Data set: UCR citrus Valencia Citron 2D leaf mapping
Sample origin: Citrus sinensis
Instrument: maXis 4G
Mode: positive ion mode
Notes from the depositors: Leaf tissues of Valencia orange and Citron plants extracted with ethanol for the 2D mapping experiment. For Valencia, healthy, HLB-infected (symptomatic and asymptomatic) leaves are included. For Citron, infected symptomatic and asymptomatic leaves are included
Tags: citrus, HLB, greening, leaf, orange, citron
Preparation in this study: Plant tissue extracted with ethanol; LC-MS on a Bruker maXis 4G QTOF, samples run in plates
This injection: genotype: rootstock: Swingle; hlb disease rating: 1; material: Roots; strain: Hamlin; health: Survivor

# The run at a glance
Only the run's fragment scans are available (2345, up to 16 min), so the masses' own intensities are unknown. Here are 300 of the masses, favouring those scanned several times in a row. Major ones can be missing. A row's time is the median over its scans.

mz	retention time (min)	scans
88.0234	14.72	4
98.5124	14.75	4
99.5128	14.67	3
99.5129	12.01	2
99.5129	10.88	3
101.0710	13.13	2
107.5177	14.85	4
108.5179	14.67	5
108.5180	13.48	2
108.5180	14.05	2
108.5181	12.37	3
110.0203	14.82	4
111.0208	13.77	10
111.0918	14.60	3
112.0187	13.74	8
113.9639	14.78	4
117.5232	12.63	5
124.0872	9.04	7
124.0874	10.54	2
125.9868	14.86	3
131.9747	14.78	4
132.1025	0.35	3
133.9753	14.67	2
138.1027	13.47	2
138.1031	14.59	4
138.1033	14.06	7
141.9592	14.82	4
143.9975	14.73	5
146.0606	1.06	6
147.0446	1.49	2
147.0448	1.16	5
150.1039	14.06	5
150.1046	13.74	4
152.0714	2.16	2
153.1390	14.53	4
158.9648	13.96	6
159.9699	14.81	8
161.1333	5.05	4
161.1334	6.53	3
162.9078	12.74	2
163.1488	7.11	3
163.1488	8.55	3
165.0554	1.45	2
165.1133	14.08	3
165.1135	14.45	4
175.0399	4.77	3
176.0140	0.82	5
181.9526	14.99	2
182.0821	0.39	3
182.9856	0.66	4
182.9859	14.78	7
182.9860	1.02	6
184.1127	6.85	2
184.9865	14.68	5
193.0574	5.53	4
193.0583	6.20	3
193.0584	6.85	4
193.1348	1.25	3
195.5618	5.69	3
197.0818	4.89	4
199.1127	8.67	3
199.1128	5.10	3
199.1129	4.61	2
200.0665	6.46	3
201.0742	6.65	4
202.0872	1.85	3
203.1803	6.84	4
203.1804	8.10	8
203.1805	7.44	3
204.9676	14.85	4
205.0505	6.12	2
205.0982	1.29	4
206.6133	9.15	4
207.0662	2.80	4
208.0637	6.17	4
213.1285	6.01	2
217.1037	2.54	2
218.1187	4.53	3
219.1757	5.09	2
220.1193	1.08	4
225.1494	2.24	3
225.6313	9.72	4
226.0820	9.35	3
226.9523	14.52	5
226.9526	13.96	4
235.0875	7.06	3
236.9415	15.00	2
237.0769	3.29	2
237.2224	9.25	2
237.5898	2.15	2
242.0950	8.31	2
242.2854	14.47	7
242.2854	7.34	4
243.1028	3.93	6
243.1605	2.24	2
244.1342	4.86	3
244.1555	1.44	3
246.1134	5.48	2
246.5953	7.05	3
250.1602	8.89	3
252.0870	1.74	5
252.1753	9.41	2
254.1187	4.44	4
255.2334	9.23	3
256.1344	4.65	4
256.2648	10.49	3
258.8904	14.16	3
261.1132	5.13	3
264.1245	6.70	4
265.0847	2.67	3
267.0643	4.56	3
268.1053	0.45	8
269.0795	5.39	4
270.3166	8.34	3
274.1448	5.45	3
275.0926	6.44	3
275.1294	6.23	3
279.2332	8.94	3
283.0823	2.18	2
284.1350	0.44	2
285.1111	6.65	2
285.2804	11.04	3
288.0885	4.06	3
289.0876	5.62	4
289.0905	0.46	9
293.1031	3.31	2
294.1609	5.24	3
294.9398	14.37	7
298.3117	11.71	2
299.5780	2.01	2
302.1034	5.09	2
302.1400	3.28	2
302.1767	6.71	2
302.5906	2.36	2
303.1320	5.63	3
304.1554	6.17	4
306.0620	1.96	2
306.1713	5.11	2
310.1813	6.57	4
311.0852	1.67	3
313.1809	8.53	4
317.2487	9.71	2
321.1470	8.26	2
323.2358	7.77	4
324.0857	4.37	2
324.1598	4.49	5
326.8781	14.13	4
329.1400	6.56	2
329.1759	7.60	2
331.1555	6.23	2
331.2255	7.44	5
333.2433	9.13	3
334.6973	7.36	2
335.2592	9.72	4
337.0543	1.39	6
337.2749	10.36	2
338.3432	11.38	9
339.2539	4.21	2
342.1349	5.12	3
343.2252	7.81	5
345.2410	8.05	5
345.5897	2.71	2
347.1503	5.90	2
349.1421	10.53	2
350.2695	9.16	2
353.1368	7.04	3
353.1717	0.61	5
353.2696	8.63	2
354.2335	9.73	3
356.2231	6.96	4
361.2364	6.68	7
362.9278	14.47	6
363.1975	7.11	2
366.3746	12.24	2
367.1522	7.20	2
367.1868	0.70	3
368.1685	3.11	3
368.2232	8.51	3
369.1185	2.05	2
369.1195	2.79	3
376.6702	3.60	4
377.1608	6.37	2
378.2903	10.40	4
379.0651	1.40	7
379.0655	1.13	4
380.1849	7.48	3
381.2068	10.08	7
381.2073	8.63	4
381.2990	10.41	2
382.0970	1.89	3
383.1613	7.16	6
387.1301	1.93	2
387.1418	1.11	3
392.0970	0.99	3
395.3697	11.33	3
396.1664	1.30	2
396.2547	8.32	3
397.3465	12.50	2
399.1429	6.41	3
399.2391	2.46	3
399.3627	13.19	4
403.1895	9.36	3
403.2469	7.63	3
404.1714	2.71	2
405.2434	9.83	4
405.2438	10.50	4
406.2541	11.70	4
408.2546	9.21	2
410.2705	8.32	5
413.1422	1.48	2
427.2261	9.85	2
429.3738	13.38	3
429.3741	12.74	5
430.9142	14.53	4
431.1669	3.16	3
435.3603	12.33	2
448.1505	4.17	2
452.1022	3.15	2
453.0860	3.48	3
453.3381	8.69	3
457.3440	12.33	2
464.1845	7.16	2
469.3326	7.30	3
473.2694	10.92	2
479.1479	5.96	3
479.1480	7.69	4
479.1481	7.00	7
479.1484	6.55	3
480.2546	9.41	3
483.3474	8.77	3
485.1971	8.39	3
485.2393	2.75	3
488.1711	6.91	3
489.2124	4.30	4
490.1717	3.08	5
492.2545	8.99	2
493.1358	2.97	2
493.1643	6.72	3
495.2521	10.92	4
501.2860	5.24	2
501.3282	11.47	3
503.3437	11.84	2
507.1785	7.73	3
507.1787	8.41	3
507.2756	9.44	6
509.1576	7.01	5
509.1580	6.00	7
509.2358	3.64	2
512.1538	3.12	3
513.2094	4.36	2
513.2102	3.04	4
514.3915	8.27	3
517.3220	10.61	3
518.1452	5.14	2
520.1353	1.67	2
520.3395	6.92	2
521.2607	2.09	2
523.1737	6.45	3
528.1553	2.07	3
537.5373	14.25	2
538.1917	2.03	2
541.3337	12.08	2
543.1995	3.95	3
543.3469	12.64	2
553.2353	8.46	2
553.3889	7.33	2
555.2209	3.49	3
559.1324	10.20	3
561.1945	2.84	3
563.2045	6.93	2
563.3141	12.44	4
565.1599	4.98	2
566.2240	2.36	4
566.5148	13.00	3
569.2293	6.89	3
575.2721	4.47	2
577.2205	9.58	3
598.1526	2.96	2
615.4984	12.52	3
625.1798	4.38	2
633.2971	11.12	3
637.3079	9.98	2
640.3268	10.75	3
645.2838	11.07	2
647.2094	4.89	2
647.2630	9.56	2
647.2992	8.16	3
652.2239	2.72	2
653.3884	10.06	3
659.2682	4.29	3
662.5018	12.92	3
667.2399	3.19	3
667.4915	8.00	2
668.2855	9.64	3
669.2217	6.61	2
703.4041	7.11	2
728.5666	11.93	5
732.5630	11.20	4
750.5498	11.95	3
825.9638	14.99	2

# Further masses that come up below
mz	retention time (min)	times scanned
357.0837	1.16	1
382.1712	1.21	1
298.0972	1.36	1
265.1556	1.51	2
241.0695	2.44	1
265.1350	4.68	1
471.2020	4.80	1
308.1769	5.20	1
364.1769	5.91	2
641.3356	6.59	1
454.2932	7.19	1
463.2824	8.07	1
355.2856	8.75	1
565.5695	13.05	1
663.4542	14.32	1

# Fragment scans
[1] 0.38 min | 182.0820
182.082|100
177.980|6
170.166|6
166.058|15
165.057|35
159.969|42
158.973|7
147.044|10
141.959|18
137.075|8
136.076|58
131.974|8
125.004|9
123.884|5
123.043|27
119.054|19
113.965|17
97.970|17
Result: C9H11NO3, seen as [M+H]+; assigned to Tyrosine, NC(Cc1ccc(O)cc1)C(=O)O.

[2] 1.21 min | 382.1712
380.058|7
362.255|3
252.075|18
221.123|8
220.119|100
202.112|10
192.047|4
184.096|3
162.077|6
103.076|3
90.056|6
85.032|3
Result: Tentatively Zeatin-o-glucoside, CC(=CCNc1ncnc2nc[nH]c12)COC1OC(CO)C(O)C(O)C1O or a related isomer (C16H23N5O6, [M+H]+). This scan alone may not settle the call. Confidence 0.53.
Peaks: m/z 90.056 C3H8NO2+

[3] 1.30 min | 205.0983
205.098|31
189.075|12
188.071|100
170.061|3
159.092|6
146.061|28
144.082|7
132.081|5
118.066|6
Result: Neutral formula C11H12N2O2 ([M+H]+); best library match Tryptophan, SMILES NC(Cc1c[nH]c2ccccc12)C(=O)O. The isomer O=C(O)CNCc1c[nH]c2ccccc12 fits about as well.
Peaks: m/z 205.098 C11H13N2O2+ (precursor); m/z 188.071 C11H10NO2+ loss of NH3; m/z 170.061 C11H8NO+ loss of H2O + NH3; m/z 159.092 C10H11N2+ loss of CH2O2; m/z 146.061 C9H8NO+ loss of C2H5NO; m/z 144.082 C10H10N+ loss of CH3NO2; m/z 132.081 C9H10N+ loss of C2H3NO2; m/z 118.066 C8H8N+ loss of C3H5NO2

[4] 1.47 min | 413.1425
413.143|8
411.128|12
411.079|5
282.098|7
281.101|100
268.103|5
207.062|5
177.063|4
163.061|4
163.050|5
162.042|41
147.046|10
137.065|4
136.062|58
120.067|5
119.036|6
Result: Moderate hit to N6-Threonylcarbamoyladenosine, CC(O)C(NC(=O)Nc1ncnc2c1ncn2C1OC(CO)C(O)C1O)C(=O)O; C15H20N6O8 as [M+H]+. The formula is firmer than the structure. Class: Nucleosides, nucleotides, and analogues / Purine nucleosides.
Peaks: m/z 413.143 C15H21N6O8+ (precursor); m/z 281.101 C10H13N6O4+; m/z 162.042 C6H4N5O+; m/z 120.067 C4H10NO3+

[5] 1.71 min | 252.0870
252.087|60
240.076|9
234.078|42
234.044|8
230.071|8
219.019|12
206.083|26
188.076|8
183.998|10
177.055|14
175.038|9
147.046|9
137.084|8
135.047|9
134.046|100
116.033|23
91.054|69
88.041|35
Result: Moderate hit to Phenylacetylaspartic acid, c1cccc(CC(=O)NC(CC(=O)O)C(=O)O)c1; C12H13NO5 as [M+H]+. The formula is firmer than the structure.
Peaks: m/z 252.087 C12H14NO5+ (precursor); m/z 234.078 C12H12NO4+ loss of H2O; m/z 206.083 C11H12NO3+ loss of CH2O2; m/z 134.046 C4H8NO4+; m/z 91.054 C7H7+; m/z 88.041 C3H6NO2+

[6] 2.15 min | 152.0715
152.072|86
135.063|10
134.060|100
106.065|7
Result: [M+H]+ of C8H9NO2, probably N-Methylanthranilic Acid, CNc1ccccc1C(=O)O. Confidence 0.79.
Structure candidates for C8H9NO2 [M+H]+, most likely first: N-Methylanthranilic Acid, CNc1ccccc1C(=O)O: 0.79; 1,3-dihydroindole-2,2-diol, OC1(O)Cc2ccccc2N1: 0.05; other: 0.16
Peaks: m/z 152.072 C8H10NO2+ (precursor); m/z 134.060 C8H8NO+ loss of H2O; m/z 106.065 C7H8N+ loss of CH2O2

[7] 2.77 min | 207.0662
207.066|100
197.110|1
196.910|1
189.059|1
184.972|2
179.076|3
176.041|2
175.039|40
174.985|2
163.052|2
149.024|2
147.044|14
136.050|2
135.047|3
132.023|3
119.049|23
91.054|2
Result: Sinapic acid, COc1cc(C=CC(=O)O)cc(OC)c1O or a close isomer (C11H12O5, [M+H-H2O]+). Confidence 0.97.
Structure candidates for C11H12O5 [M+H-H2O]+, most likely first: Sinapic acid, COc1cc(C=CC(=O)O)cc(OC)c1O: 0.41; other: 0.59
Peaks: m/z 207.066 C11H11O4+ (precursor); m/z 175.039 C10H7O3+ loss of CH4O; m/z 149.024 C8H5O3+ loss of C3H6O; m/z 147.044 C9H7O2+ loss of C2H4O2; m/z 119.049 C8H7O+ loss of C3H4O3; m/z 91.054 C7H7+

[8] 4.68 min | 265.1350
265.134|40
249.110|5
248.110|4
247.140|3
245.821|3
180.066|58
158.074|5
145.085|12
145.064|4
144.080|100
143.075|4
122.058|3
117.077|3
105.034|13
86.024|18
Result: [M+H]+ of C17H16N2O; best candidate, uncertain: N-[2-(1H-indol-3-yl)ethyl]benzamide, O=C(NCCc1c[nH]c2ccccc12)c1ccccc1. Confidence 0.66. Class: Indoles and derivatives.
Structure candidates for C17H16N2O [M+H]+, most likely first: N-[2-(1H-indol-3-yl)ethyl]benzamide, O=C(NCCc1c[nH]c2ccccc12)c1ccccc1: 0.66; 2-[2-(1H-indol-3-yl)ethyliminomethyl]phenol, Oc1ccccc1C=NCCc1c[nH]c2ccccc12: 0.05; other: 0.29
Peaks: m/z 265.134 C17H17N2O+ (precursor); m/z 248.110 C17H14NO+ loss of NH3; m/z 144.080 C10H10N+; m/z 105.034 C7H5O+

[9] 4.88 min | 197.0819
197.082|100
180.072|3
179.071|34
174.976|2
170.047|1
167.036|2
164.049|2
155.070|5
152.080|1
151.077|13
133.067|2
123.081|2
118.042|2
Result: Formula C10H12O4, ion [M+H]+. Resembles Xanthoxylin (COc1cc(O)c(C(C)=O)c(OC)c1) but not peak for peak; possibly an isomer. Class: Organic oxygen compounds > Organooxygen compounds.
Peaks: m/z 197.082 C10H13O4+ (precursor); m/z 179.071 C10H11O3+ loss of H2O; m/z 155.070 C8H11O3+ loss of C2H2O; m/z 151.077 C9H11O2+ loss of CH2O2; m/z 133.067 C9H9O+ loss of CH2O2 + H2O; m/z 123.081 C8H11O+ loss of C2H2O3

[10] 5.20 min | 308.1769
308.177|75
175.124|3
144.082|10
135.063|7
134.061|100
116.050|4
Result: [M+H]+ of C19H21N3O, probably Evodiamide, CNc1ccccc1C(=O)N(C)CCc1c[nH]c2ccccc12. Confidence 0.74.
Structure candidates for C19H21N3O [M+H]+, most likely first: Evodiamide, CNc1ccccc1C(=O)N(C)CCc1c[nH]c2ccccc12: 0.74; other: 0.26
Peaks: m/z 308.177 C19H22N3O+ (precursor); m/z 144.082 C10H10N+ (*CCc1c[nH]c2ccccc12); m/z 134.061 C8H8NO+ (*C(=O)c1ccccc1NC)

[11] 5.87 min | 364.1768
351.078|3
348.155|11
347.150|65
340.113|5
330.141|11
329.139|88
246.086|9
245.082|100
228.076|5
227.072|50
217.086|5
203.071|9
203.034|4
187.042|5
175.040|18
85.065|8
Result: Tentatively CC(C)CC(=O)OC1C(O)c2c(ccc3ccc(=O)oc23)OC1(C)C or a related isomer (C19H22O6, [M+NH4]+). Confidence 0.51.
Structure candidates for C19H22O6 [M+NH4]+, most likely first: CC(C)CC(=O)OC1C(O)c2c(ccc3ccc(=O)oc23)OC1(C)C: 0.34; CC(C)CC(=O)OC1c2c(ccc3ccc(=O)oc23)OC(C)(C)C1O: 0.08; CCC(C)C(=O)OC1C(O)c2c(ccc3ccc(=O)oc23)OC1(C)C: 0.06; CCC(C)C(=O)OC1c2c(ccc3ccc(=O)oc23)OC(C)(C)C1O: 0.03; other: 0.49
Peaks: m/z 347.150 C19H23O6+ loss of NH3; m/z 329.139 C19H21O5+ loss of H2O + NH3; m/z 245.082 C14H13O4+; m/z 217.086 C13H13O3+; m/z 203.071 C12H11O3+; m/z 175.040 C10H7O3+; m/z 85.065 C5H9O+

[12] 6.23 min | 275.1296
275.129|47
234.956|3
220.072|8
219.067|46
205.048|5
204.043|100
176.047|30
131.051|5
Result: Formula C16H18O4, ion [M+H]+. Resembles O-Methylcedrelopsin (COc1cc2ccc(=O)oc2c(CC=C(C)C)c1OC) but not peak for peak; possibly an isomer.
Peaks: m/z 275.129 C16H19O4+ (precursor); m/z 219.067 C12H11O4+ loss of C4H8

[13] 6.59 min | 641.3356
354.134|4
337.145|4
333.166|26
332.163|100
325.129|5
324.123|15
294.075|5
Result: [2M+Na]+ of C20H23NO2, probably Hortiamide, CC(C)=CCOc1ccc(CCNC(=O)c2ccccc2)cc1. Confidence 0.71. Class: Benzene and substituted derivatives. Another ion of the same compound would help confirm this.

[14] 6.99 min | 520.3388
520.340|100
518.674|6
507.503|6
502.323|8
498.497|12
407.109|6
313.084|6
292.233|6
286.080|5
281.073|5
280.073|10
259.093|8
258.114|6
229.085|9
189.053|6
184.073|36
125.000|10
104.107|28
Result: [M+H]+ of LPC 18:2, C26H50NO7P (rule-based lipid annotation). The chain is known only by its carbons and double bonds.
Peaks: m/z 520.340 C26H51NO7P+ (precursor); m/z 259.093 C8H20O7P+; m/z 258.114 C15H16NO3+; m/z 189.053 C4H14O6P+; m/z 184.073 C5H15NO4P+; m/z 125.000 C2H6O4P+; m/z 104.107 C5H14NO+

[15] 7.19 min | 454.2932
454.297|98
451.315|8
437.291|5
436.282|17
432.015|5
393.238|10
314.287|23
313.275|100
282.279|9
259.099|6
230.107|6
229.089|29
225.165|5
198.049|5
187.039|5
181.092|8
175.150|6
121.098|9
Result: LPE 16:0, C21H44NO7P, [M+H]+; lysophosphatidylethanolamine by its class-specific fragments.
Peaks: m/z 454.297 C21H45NO7P+ (precursor); m/z 436.282 C21H43NO6P+ loss of H2O; m/z 393.238 C19H38O6P+ loss of C2H7NO; m/z 313.275 C19H37O3+; m/z 282.279 C18H36NO+; m/z 225.165 C17H21+; m/z 175.150 C13H19+

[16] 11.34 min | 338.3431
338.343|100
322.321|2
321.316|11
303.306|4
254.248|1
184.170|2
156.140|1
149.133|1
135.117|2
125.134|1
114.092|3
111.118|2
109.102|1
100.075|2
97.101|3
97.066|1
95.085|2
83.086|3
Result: C22H43NO, seen as [M+H]+: FA 22:1 amide.
Peaks: m/z 338.343 C22H44NO+ (precursor); m/z 321.316 C22H41O+ loss of NH3; m/z 303.306 C22H39+ loss of H2O + NH3; m/z 254.248 C16H32NO+ loss of C6H12; m/z 184.170 C11H22NO+; m/z 149.133 C11H17+; m/z 135.117 C10H15+; m/z 125.134 C9H17+; m/z 114.092 C6H12NO+; m/z 111.118 C8H15+; m/z 109.102 C8H13+; m/z 100.075 C5H10NO+; m/z 97.101 C7H13+; m/z 97.066 C6H9O+; m/z 95.085 C7H11+; m/z 83.086 C6H11+

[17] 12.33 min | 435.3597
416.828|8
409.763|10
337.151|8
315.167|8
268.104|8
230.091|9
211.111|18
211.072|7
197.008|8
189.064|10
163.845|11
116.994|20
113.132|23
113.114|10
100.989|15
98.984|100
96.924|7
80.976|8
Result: [M+H]+ of C24H51O4P; best candidate, uncertain: Tris(2-ethylhexyl)phosphate, CCCCC(CC)COP(=O)(OCC(CC)CCCC)OCC(CC)CCCC. Confidence 0.60. Class: Organic phosphoric acids and derivatives.
Structure candidates for C24H51O4P [M+H]+, most likely first: Tris(2-ethylhexyl)phosphate, CCCCC(CC)COP(=O)(OCC(CC)CCCC)OCC(CC)CCCC: 0.60; trioctyl phosphate, CCCCCCCCOP(=O)(OCCCCCCCC)OCCCCCCCC: 0.07; other: 0.33
Peaks: m/z 113.132 C8H17+; m/z 98.984 H4O4P+

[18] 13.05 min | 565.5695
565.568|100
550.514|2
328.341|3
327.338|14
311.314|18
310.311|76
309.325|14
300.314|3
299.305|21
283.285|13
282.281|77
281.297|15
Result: [M+H]+ of C36H72N2O2; probably N-[2-(hexadecanoylamino)ethyl]octadecanamide, CCCCCCCCCCCCCCCCCC(=O)NCCNC(=O)CCCCCCCCCCCCCCC or a near isomer. Confidence 0.73. Class: Fatty Acyls.
Peaks: m/z 565.568 C36H73N2O2+ (precursor); m/z 327.338 C20H43N2O+; m/z 310.311 C20H40NO+; m/z 309.325 C20H41N2+; m/z 299.305 C18H39N2O+; m/z 282.281 C18H36NO+; m/z 281.297 C18H37N2+

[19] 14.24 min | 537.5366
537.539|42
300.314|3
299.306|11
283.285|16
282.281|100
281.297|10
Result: Tentatively N-[2-(hexadecanoylamino)ethyl]hexadecanamide, CCCCCCCCCCCCCCCC(=O)NCCNC(=O)CCCCCCCCCCCCCCC or a related isomer (C34H68N2O2, [M+H]+). Confidence 0.68. Class: Fatty Acyls.
Peaks: m/z 537.539 C34H69N2O2+ (precursor); m/z 299.306 C18H39N2O+; m/z 282.281 C18H36NO+; m/z 281.297 C18H37N2+

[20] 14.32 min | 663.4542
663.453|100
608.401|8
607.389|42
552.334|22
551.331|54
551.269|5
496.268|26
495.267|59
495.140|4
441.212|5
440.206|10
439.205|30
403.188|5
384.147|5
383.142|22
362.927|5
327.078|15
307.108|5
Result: Formula C42H63O4P, ion [M+H]+. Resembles Tris(2,4-di-tert-butylphenyl)phosphate (CC(C)(C)c1ccc(OP(=O)(Oc2ccc(C(C)(C)C)cc2C(C)(C)C)Oc2ccc(C(C)(C)C)cc2C(C)(C)C)c(C(C)(C)C)c1) but not peak for peak; possibly an isomer.
Peaks: m/z 663.453 C42H64O4P+ (precursor); m/z 607.389 C38H56O4P+ loss of C4H8; m/z 551.331 C34H48O4P+; m/z 495.267 C30H40O4P+; m/z 439.205 C26H32O4P+; m/z 383.142 C22H24O4P+; m/z 327.078 C18H16O4P+

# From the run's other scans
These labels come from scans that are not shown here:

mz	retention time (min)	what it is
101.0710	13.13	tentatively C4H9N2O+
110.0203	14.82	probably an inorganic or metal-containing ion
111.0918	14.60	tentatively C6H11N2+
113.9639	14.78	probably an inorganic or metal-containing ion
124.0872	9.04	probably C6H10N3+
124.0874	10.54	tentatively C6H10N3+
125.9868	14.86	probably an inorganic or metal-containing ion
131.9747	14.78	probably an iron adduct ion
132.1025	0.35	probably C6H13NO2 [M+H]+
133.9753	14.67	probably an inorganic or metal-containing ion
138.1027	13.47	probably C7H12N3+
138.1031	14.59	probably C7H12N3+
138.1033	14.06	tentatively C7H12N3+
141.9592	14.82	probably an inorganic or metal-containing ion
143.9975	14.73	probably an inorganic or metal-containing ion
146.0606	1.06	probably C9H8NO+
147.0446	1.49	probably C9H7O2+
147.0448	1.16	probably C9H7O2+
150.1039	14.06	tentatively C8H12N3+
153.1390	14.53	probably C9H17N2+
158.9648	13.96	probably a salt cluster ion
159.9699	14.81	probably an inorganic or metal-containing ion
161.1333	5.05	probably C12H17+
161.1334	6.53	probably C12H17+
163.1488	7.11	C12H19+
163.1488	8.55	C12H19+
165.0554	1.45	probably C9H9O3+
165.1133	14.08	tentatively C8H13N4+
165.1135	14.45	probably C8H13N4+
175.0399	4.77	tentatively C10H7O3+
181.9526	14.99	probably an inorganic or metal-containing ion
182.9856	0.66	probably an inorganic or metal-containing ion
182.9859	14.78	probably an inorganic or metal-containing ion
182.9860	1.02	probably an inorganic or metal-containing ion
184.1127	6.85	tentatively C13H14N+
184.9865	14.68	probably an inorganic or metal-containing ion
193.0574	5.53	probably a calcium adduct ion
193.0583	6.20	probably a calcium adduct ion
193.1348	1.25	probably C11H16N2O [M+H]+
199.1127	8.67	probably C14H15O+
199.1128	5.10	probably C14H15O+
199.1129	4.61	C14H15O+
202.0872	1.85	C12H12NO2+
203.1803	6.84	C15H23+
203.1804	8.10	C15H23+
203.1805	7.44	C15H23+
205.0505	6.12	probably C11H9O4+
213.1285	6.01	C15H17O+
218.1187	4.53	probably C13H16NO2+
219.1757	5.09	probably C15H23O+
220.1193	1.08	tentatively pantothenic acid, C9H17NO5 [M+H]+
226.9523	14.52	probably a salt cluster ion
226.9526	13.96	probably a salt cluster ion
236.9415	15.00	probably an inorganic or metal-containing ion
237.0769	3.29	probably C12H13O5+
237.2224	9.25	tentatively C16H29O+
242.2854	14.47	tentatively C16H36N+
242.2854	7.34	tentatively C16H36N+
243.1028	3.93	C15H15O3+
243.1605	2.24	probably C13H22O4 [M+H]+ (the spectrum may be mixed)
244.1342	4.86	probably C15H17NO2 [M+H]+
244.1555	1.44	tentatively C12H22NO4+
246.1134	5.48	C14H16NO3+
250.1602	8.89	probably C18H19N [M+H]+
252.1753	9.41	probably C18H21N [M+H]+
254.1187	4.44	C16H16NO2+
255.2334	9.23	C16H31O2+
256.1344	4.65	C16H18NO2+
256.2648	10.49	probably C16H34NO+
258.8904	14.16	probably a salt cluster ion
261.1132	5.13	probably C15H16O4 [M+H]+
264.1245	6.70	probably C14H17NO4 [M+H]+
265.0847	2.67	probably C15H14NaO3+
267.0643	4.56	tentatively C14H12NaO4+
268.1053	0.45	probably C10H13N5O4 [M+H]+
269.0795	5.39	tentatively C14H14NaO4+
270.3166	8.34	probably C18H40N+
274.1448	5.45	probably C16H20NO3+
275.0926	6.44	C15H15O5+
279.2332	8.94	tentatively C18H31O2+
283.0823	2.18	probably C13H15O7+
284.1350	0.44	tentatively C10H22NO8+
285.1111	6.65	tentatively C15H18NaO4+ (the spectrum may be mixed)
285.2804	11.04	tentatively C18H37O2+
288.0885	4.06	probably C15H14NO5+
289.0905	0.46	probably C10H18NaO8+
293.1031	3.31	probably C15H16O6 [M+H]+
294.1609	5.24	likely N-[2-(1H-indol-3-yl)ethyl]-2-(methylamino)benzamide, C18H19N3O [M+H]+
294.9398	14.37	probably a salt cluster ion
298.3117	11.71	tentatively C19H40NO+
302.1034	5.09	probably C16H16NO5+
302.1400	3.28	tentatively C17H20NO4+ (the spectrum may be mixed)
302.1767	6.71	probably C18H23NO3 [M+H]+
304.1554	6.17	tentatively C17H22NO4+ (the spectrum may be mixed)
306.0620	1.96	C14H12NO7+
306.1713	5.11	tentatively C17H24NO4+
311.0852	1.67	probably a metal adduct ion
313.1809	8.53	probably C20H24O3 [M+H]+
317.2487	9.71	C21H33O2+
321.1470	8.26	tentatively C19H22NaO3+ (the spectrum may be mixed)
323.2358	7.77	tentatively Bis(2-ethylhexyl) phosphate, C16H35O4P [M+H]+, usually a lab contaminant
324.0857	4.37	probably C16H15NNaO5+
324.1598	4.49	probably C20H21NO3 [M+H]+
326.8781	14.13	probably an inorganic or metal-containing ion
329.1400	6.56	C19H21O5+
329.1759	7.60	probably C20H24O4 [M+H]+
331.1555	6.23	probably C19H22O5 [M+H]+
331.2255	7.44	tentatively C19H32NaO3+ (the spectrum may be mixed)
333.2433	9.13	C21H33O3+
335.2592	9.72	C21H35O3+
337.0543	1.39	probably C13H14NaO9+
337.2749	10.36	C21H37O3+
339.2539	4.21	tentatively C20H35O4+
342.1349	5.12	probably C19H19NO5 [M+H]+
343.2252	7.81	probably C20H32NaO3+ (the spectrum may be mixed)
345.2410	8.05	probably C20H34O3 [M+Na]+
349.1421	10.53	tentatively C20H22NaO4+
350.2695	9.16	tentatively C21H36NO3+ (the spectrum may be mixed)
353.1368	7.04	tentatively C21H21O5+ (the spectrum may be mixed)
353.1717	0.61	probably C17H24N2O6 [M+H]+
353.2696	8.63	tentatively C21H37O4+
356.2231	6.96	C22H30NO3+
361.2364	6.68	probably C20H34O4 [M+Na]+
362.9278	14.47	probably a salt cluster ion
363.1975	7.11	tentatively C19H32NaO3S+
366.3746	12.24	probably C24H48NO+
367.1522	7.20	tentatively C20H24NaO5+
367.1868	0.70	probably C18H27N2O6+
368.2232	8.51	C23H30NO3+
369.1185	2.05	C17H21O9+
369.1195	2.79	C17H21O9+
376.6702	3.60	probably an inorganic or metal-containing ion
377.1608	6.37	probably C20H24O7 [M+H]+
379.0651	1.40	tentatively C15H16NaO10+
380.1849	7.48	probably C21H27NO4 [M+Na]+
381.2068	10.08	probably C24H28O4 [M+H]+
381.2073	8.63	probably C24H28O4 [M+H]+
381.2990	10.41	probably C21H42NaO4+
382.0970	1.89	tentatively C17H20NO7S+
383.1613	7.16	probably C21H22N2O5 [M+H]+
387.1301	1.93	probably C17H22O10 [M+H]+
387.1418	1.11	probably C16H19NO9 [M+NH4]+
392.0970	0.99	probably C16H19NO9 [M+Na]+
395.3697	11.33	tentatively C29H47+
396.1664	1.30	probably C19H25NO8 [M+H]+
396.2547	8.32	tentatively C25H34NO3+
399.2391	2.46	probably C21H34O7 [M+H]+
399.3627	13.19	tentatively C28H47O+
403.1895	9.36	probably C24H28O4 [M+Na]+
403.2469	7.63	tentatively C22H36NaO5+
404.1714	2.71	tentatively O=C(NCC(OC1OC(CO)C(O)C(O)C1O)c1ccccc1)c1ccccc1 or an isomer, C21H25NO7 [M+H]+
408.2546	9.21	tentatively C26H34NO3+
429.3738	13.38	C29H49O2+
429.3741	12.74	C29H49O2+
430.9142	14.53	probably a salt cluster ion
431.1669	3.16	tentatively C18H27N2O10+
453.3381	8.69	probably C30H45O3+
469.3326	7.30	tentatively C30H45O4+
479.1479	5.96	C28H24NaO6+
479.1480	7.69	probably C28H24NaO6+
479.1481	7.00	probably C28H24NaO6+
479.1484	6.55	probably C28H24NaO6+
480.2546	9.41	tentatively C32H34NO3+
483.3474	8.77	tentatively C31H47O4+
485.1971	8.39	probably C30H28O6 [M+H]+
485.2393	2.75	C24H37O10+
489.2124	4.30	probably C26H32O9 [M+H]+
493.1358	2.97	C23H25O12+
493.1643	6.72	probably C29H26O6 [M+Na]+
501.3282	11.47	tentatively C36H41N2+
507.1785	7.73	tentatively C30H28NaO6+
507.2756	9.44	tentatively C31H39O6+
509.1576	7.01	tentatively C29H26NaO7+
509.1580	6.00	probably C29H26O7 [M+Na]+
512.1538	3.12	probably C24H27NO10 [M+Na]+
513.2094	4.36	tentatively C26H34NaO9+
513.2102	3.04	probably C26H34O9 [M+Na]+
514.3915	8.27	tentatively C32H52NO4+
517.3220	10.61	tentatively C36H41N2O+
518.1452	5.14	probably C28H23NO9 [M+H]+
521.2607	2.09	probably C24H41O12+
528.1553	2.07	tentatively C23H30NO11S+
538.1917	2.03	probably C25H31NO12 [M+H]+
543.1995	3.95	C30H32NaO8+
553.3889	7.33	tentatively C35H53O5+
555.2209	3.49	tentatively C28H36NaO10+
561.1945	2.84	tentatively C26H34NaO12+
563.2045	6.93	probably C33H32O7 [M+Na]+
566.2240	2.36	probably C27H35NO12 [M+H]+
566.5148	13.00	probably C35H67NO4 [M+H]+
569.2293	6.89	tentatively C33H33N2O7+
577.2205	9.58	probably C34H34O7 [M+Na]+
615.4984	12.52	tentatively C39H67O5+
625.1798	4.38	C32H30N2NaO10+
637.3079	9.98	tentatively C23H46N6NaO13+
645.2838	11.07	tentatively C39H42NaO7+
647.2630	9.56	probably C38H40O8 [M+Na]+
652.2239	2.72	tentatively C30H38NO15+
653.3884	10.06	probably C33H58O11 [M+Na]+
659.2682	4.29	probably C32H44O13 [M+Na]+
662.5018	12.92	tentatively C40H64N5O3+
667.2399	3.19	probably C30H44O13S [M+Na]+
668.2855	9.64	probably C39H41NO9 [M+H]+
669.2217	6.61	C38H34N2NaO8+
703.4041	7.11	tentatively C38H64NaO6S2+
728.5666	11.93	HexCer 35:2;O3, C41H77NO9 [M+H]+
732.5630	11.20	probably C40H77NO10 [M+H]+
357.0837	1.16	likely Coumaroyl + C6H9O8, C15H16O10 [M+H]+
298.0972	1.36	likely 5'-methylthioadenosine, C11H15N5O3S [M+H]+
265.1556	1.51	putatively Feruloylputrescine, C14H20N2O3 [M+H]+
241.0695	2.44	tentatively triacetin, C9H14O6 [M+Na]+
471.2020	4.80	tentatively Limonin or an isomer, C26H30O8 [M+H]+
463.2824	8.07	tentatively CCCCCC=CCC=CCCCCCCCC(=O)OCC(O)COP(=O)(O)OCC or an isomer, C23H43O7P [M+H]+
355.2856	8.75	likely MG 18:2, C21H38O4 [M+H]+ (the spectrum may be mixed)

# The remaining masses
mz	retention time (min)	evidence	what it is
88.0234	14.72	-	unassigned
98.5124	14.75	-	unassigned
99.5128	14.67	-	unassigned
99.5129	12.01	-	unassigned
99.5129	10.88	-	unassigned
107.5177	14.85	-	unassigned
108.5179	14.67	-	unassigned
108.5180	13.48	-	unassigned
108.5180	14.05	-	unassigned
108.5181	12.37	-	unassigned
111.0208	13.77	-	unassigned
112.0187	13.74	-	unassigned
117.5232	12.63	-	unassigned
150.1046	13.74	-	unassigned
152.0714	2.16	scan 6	likely N-Methylanthranilic Acid, C8H9NO2 [M+H]+
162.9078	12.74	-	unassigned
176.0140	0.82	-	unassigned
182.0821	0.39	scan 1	likely Tyrosine, C9H11NO3 [M+H]+
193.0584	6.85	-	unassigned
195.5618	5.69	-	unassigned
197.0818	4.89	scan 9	tentatively Xanthoxylin or an isomer, C10H12O4 [M+H]+
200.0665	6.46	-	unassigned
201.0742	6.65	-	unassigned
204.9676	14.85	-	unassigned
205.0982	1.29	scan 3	putatively Tryptophan or an isomer, C11H12N2O2 [M+H]+
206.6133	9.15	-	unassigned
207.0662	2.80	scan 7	Sinapic acid or an isomer, C11H12O5 [M+H-H2O]+
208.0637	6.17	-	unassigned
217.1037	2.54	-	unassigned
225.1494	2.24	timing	probably [M+H-H2O]+ of the molecule that gives 243.1605 (C13H22O4)
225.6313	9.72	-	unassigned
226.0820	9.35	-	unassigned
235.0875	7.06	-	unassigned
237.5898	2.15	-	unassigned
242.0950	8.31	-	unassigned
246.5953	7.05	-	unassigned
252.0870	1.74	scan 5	tentatively Phenylacetylaspartic acid or an isomer, C12H13NO5 [M+H]+
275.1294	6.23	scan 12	tentatively O-Methylcedrelopsin or an isomer, C16H18O4 [M+H]+
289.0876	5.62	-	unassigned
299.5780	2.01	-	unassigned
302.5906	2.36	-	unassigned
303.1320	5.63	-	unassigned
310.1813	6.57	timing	probably [M+H]+ of the molecule that gives 641.3356 (likely Hortiamide)
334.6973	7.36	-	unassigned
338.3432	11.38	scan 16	putatively FA 22:1 amide, C22H43NO [M+H]+, usually a lab contaminant
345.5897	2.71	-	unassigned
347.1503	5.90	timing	probably [M+H]+ of the molecule that gives 364.1769 (C19H22O6)
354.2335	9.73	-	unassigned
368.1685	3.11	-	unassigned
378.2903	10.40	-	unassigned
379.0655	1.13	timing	probably [M+Na]+ of the molecule that gives 357.0837 (likely Coumaroyl + C6H9O8)
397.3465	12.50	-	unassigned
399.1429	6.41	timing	probably [M+Na]+ of the molecule that gives 377.1608 (C20H24O7)
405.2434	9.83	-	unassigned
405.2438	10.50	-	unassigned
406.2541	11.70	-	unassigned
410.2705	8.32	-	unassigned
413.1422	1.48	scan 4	tentatively N6-Threonylcarbamoyladenosine or an isomer, C15H20N6O8 [M+H]+
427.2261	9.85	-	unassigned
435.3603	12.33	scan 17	tentatively Tris(2-ethylhexyl)phosphate, C24H51O4P [M+H]+, usually a lab contaminant
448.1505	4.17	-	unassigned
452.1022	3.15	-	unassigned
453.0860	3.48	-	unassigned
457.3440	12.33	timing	probably [M+Na]+ of the molecule that gives 435.3603 (tentatively Tris(2-ethylhexyl)phosphate), usually a lab contaminant
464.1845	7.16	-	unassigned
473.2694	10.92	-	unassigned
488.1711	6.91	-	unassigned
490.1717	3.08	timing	probably [M+H]+ of the molecule that gives 512.1538 (C24H27NO10)
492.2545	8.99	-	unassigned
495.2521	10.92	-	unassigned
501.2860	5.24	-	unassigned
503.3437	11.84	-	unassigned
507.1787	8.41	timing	probably [M+Na]+ of the molecule that gives 485.1971 (C30H28O6)
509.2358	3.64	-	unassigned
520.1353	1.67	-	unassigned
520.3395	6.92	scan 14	LPC 18:2, C26H50NO7P [M+H]+
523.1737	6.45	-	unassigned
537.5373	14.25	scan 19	tentatively N-[2-(hexadecanoylamino)ethyl]hexadecanamide or an isomer, C34H68N2O2 [M+H]+, usually a lab contaminant
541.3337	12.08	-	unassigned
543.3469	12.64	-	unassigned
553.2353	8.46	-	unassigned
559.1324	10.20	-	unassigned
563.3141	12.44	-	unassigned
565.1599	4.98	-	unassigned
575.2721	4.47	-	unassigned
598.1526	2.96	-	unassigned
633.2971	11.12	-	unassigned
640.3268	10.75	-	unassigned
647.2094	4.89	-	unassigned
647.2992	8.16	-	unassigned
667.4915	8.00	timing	probably [2M+Na]+ of the molecule that gives 345.2410 (C20H34O3)
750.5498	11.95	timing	probably [M+Na]+ of the molecule that gives 728.5666 (HexCer 35:2;O3)
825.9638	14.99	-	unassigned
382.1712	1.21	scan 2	tentatively Zeatin-o-glucoside or an isomer, C16H23N5O6 [M+H]+
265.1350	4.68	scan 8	tentatively N-[2-(1H-indol-3-yl)ethyl]benzamide, C17H16N2O [M+H]+
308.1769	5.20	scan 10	likely Evodiamide, C19H21N3O [M+H]+
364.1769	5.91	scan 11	tentatively CC(C)CC(=O)OC1C(O)c2c(ccc3ccc(=O)oc23)OC1(C)C or an isomer, C19H22O6 [M+NH4]+
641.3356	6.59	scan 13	likely Hortiamide, C20H23NO2 [2M+Na]+
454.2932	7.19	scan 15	LPE 16:0, C21H44NO7P [M+H]+
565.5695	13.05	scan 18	likely N-[2-(hexadecanoylamino)ethyl]octadecanamide or an isomer, C36H72N2O2 [M+H]+, usually a lab contaminant
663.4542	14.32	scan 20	tentatively Tris(2,4-di-tert-butylphenyl)phosphate or an isomer, C42H63O4P [M+H]+, usually a lab contaminant

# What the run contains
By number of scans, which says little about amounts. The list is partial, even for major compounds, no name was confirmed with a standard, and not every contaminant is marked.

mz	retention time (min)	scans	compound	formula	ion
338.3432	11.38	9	putatively FA 22:1 amide, usually a lab contaminant	C22H43NO	[M+H]+
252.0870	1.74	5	tentatively Phenylacetylaspartic acid or an isomer	C12H13NO5	[M+H]+
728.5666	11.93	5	HexCer 35:2;O3	C41H77NO9	[M+H]+
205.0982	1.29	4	putatively Tryptophan or an isomer	C11H12N2O2	[M+H]+
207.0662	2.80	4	Sinapic acid or an isomer	C11H12O5	[M+H-H2O]+
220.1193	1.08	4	tentatively pantothenic acid	C9H17NO5	[M+H]+
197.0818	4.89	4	tentatively Xanthoxylin or an isomer	C10H12O4	[M+H]+
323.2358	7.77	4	tentatively Bis(2-ethylhexyl) phosphate, usually a lab contaminant	C16H35O4P	[M+H]+
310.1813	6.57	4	likely Hortiamide	C20H23NO2	probably [M+H]+
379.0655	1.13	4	likely Coumaroyl + C6H9O8	C15H16O10	probably [M+Na]+
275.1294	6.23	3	tentatively O-Methylcedrelopsin or an isomer	C16H18O4	[M+H]+
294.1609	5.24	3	likely N-[2-(1H-indol-3-yl)ethyl]-2-(methylamino)benzamide	C18H19N3O	[M+H]+
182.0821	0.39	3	likely Tyrosine	C9H11NO3	[M+H]+
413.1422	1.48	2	tentatively N6-Threonylcarbamoyladenosine or an isomer	C15H20N6O8	[M+H]+
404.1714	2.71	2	tentatively O=C(NCC(OC1OC(CO)C(O)C(O)C1O)c1ccccc1)c1ccccc1 or an isomer	C21H25NO7	[M+H]+
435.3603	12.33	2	tentatively Tris(2-ethylhexyl)phosphate, usually a lab contaminant	C24H51O4P	[M+H]+
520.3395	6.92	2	LPC 18:2	C26H50NO7P	[M+H]+
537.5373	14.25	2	tentatively N-[2-(hexadecanoylamino)ethyl]hexadecanamide or an isomer, usually a lab contaminant	C34H68N2O2	[M+H]+
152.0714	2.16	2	likely N-Methylanthranilic Acid	C8H9NO2	[M+H]+
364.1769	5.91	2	tentatively CC(C)CC(=O)OC1C(O)c2c(ccc3ccc(=O)oc23)OC1(C)C or an isomer	C19H22O6	[M+NH4]+
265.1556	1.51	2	putatively Feruloylputrescine	C14H20N2O3	[M+H]+
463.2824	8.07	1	tentatively CCCCCC=CCC=CCCCCCCCC(=O)OCC(O)COP(=O)(O)OCC or an isomer	C23H43O7P	[M+H]+
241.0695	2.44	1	tentatively triacetin	C9H14O6	[M+Na]+
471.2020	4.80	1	tentatively Limonin or an isomer	C26H30O8	[M+H]+
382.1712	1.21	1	tentatively Zeatin-o-glucoside or an isomer	C16H23N5O6	[M+H]+
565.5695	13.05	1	likely N-[2-(hexadecanoylamino)ethyl]octadecanamide or an isomer, usually a lab contaminant	C36H72N2O2	[M+H]+
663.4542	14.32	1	tentatively Tris(2,4-di-tert-butylphenyl)phosphate or an isomer, usually a lab contaminant	C42H63O4P	[M+H]+
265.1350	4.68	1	tentatively N-[2-(1H-indol-3-yl)ethyl]benzamide	C17H16N2O	[M+H]+
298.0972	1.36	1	likely 5'-methylthioadenosine	C11H15N5O3S	[M+H]+
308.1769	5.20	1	likely Evodiamide	C19H21N3O	[M+H]+
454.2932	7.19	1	LPE 16:0	C21H44NO7P	[M+H]+
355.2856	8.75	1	likely MG 18:2 (the spectrum may be mixed)	C21H38O4	[M+H]+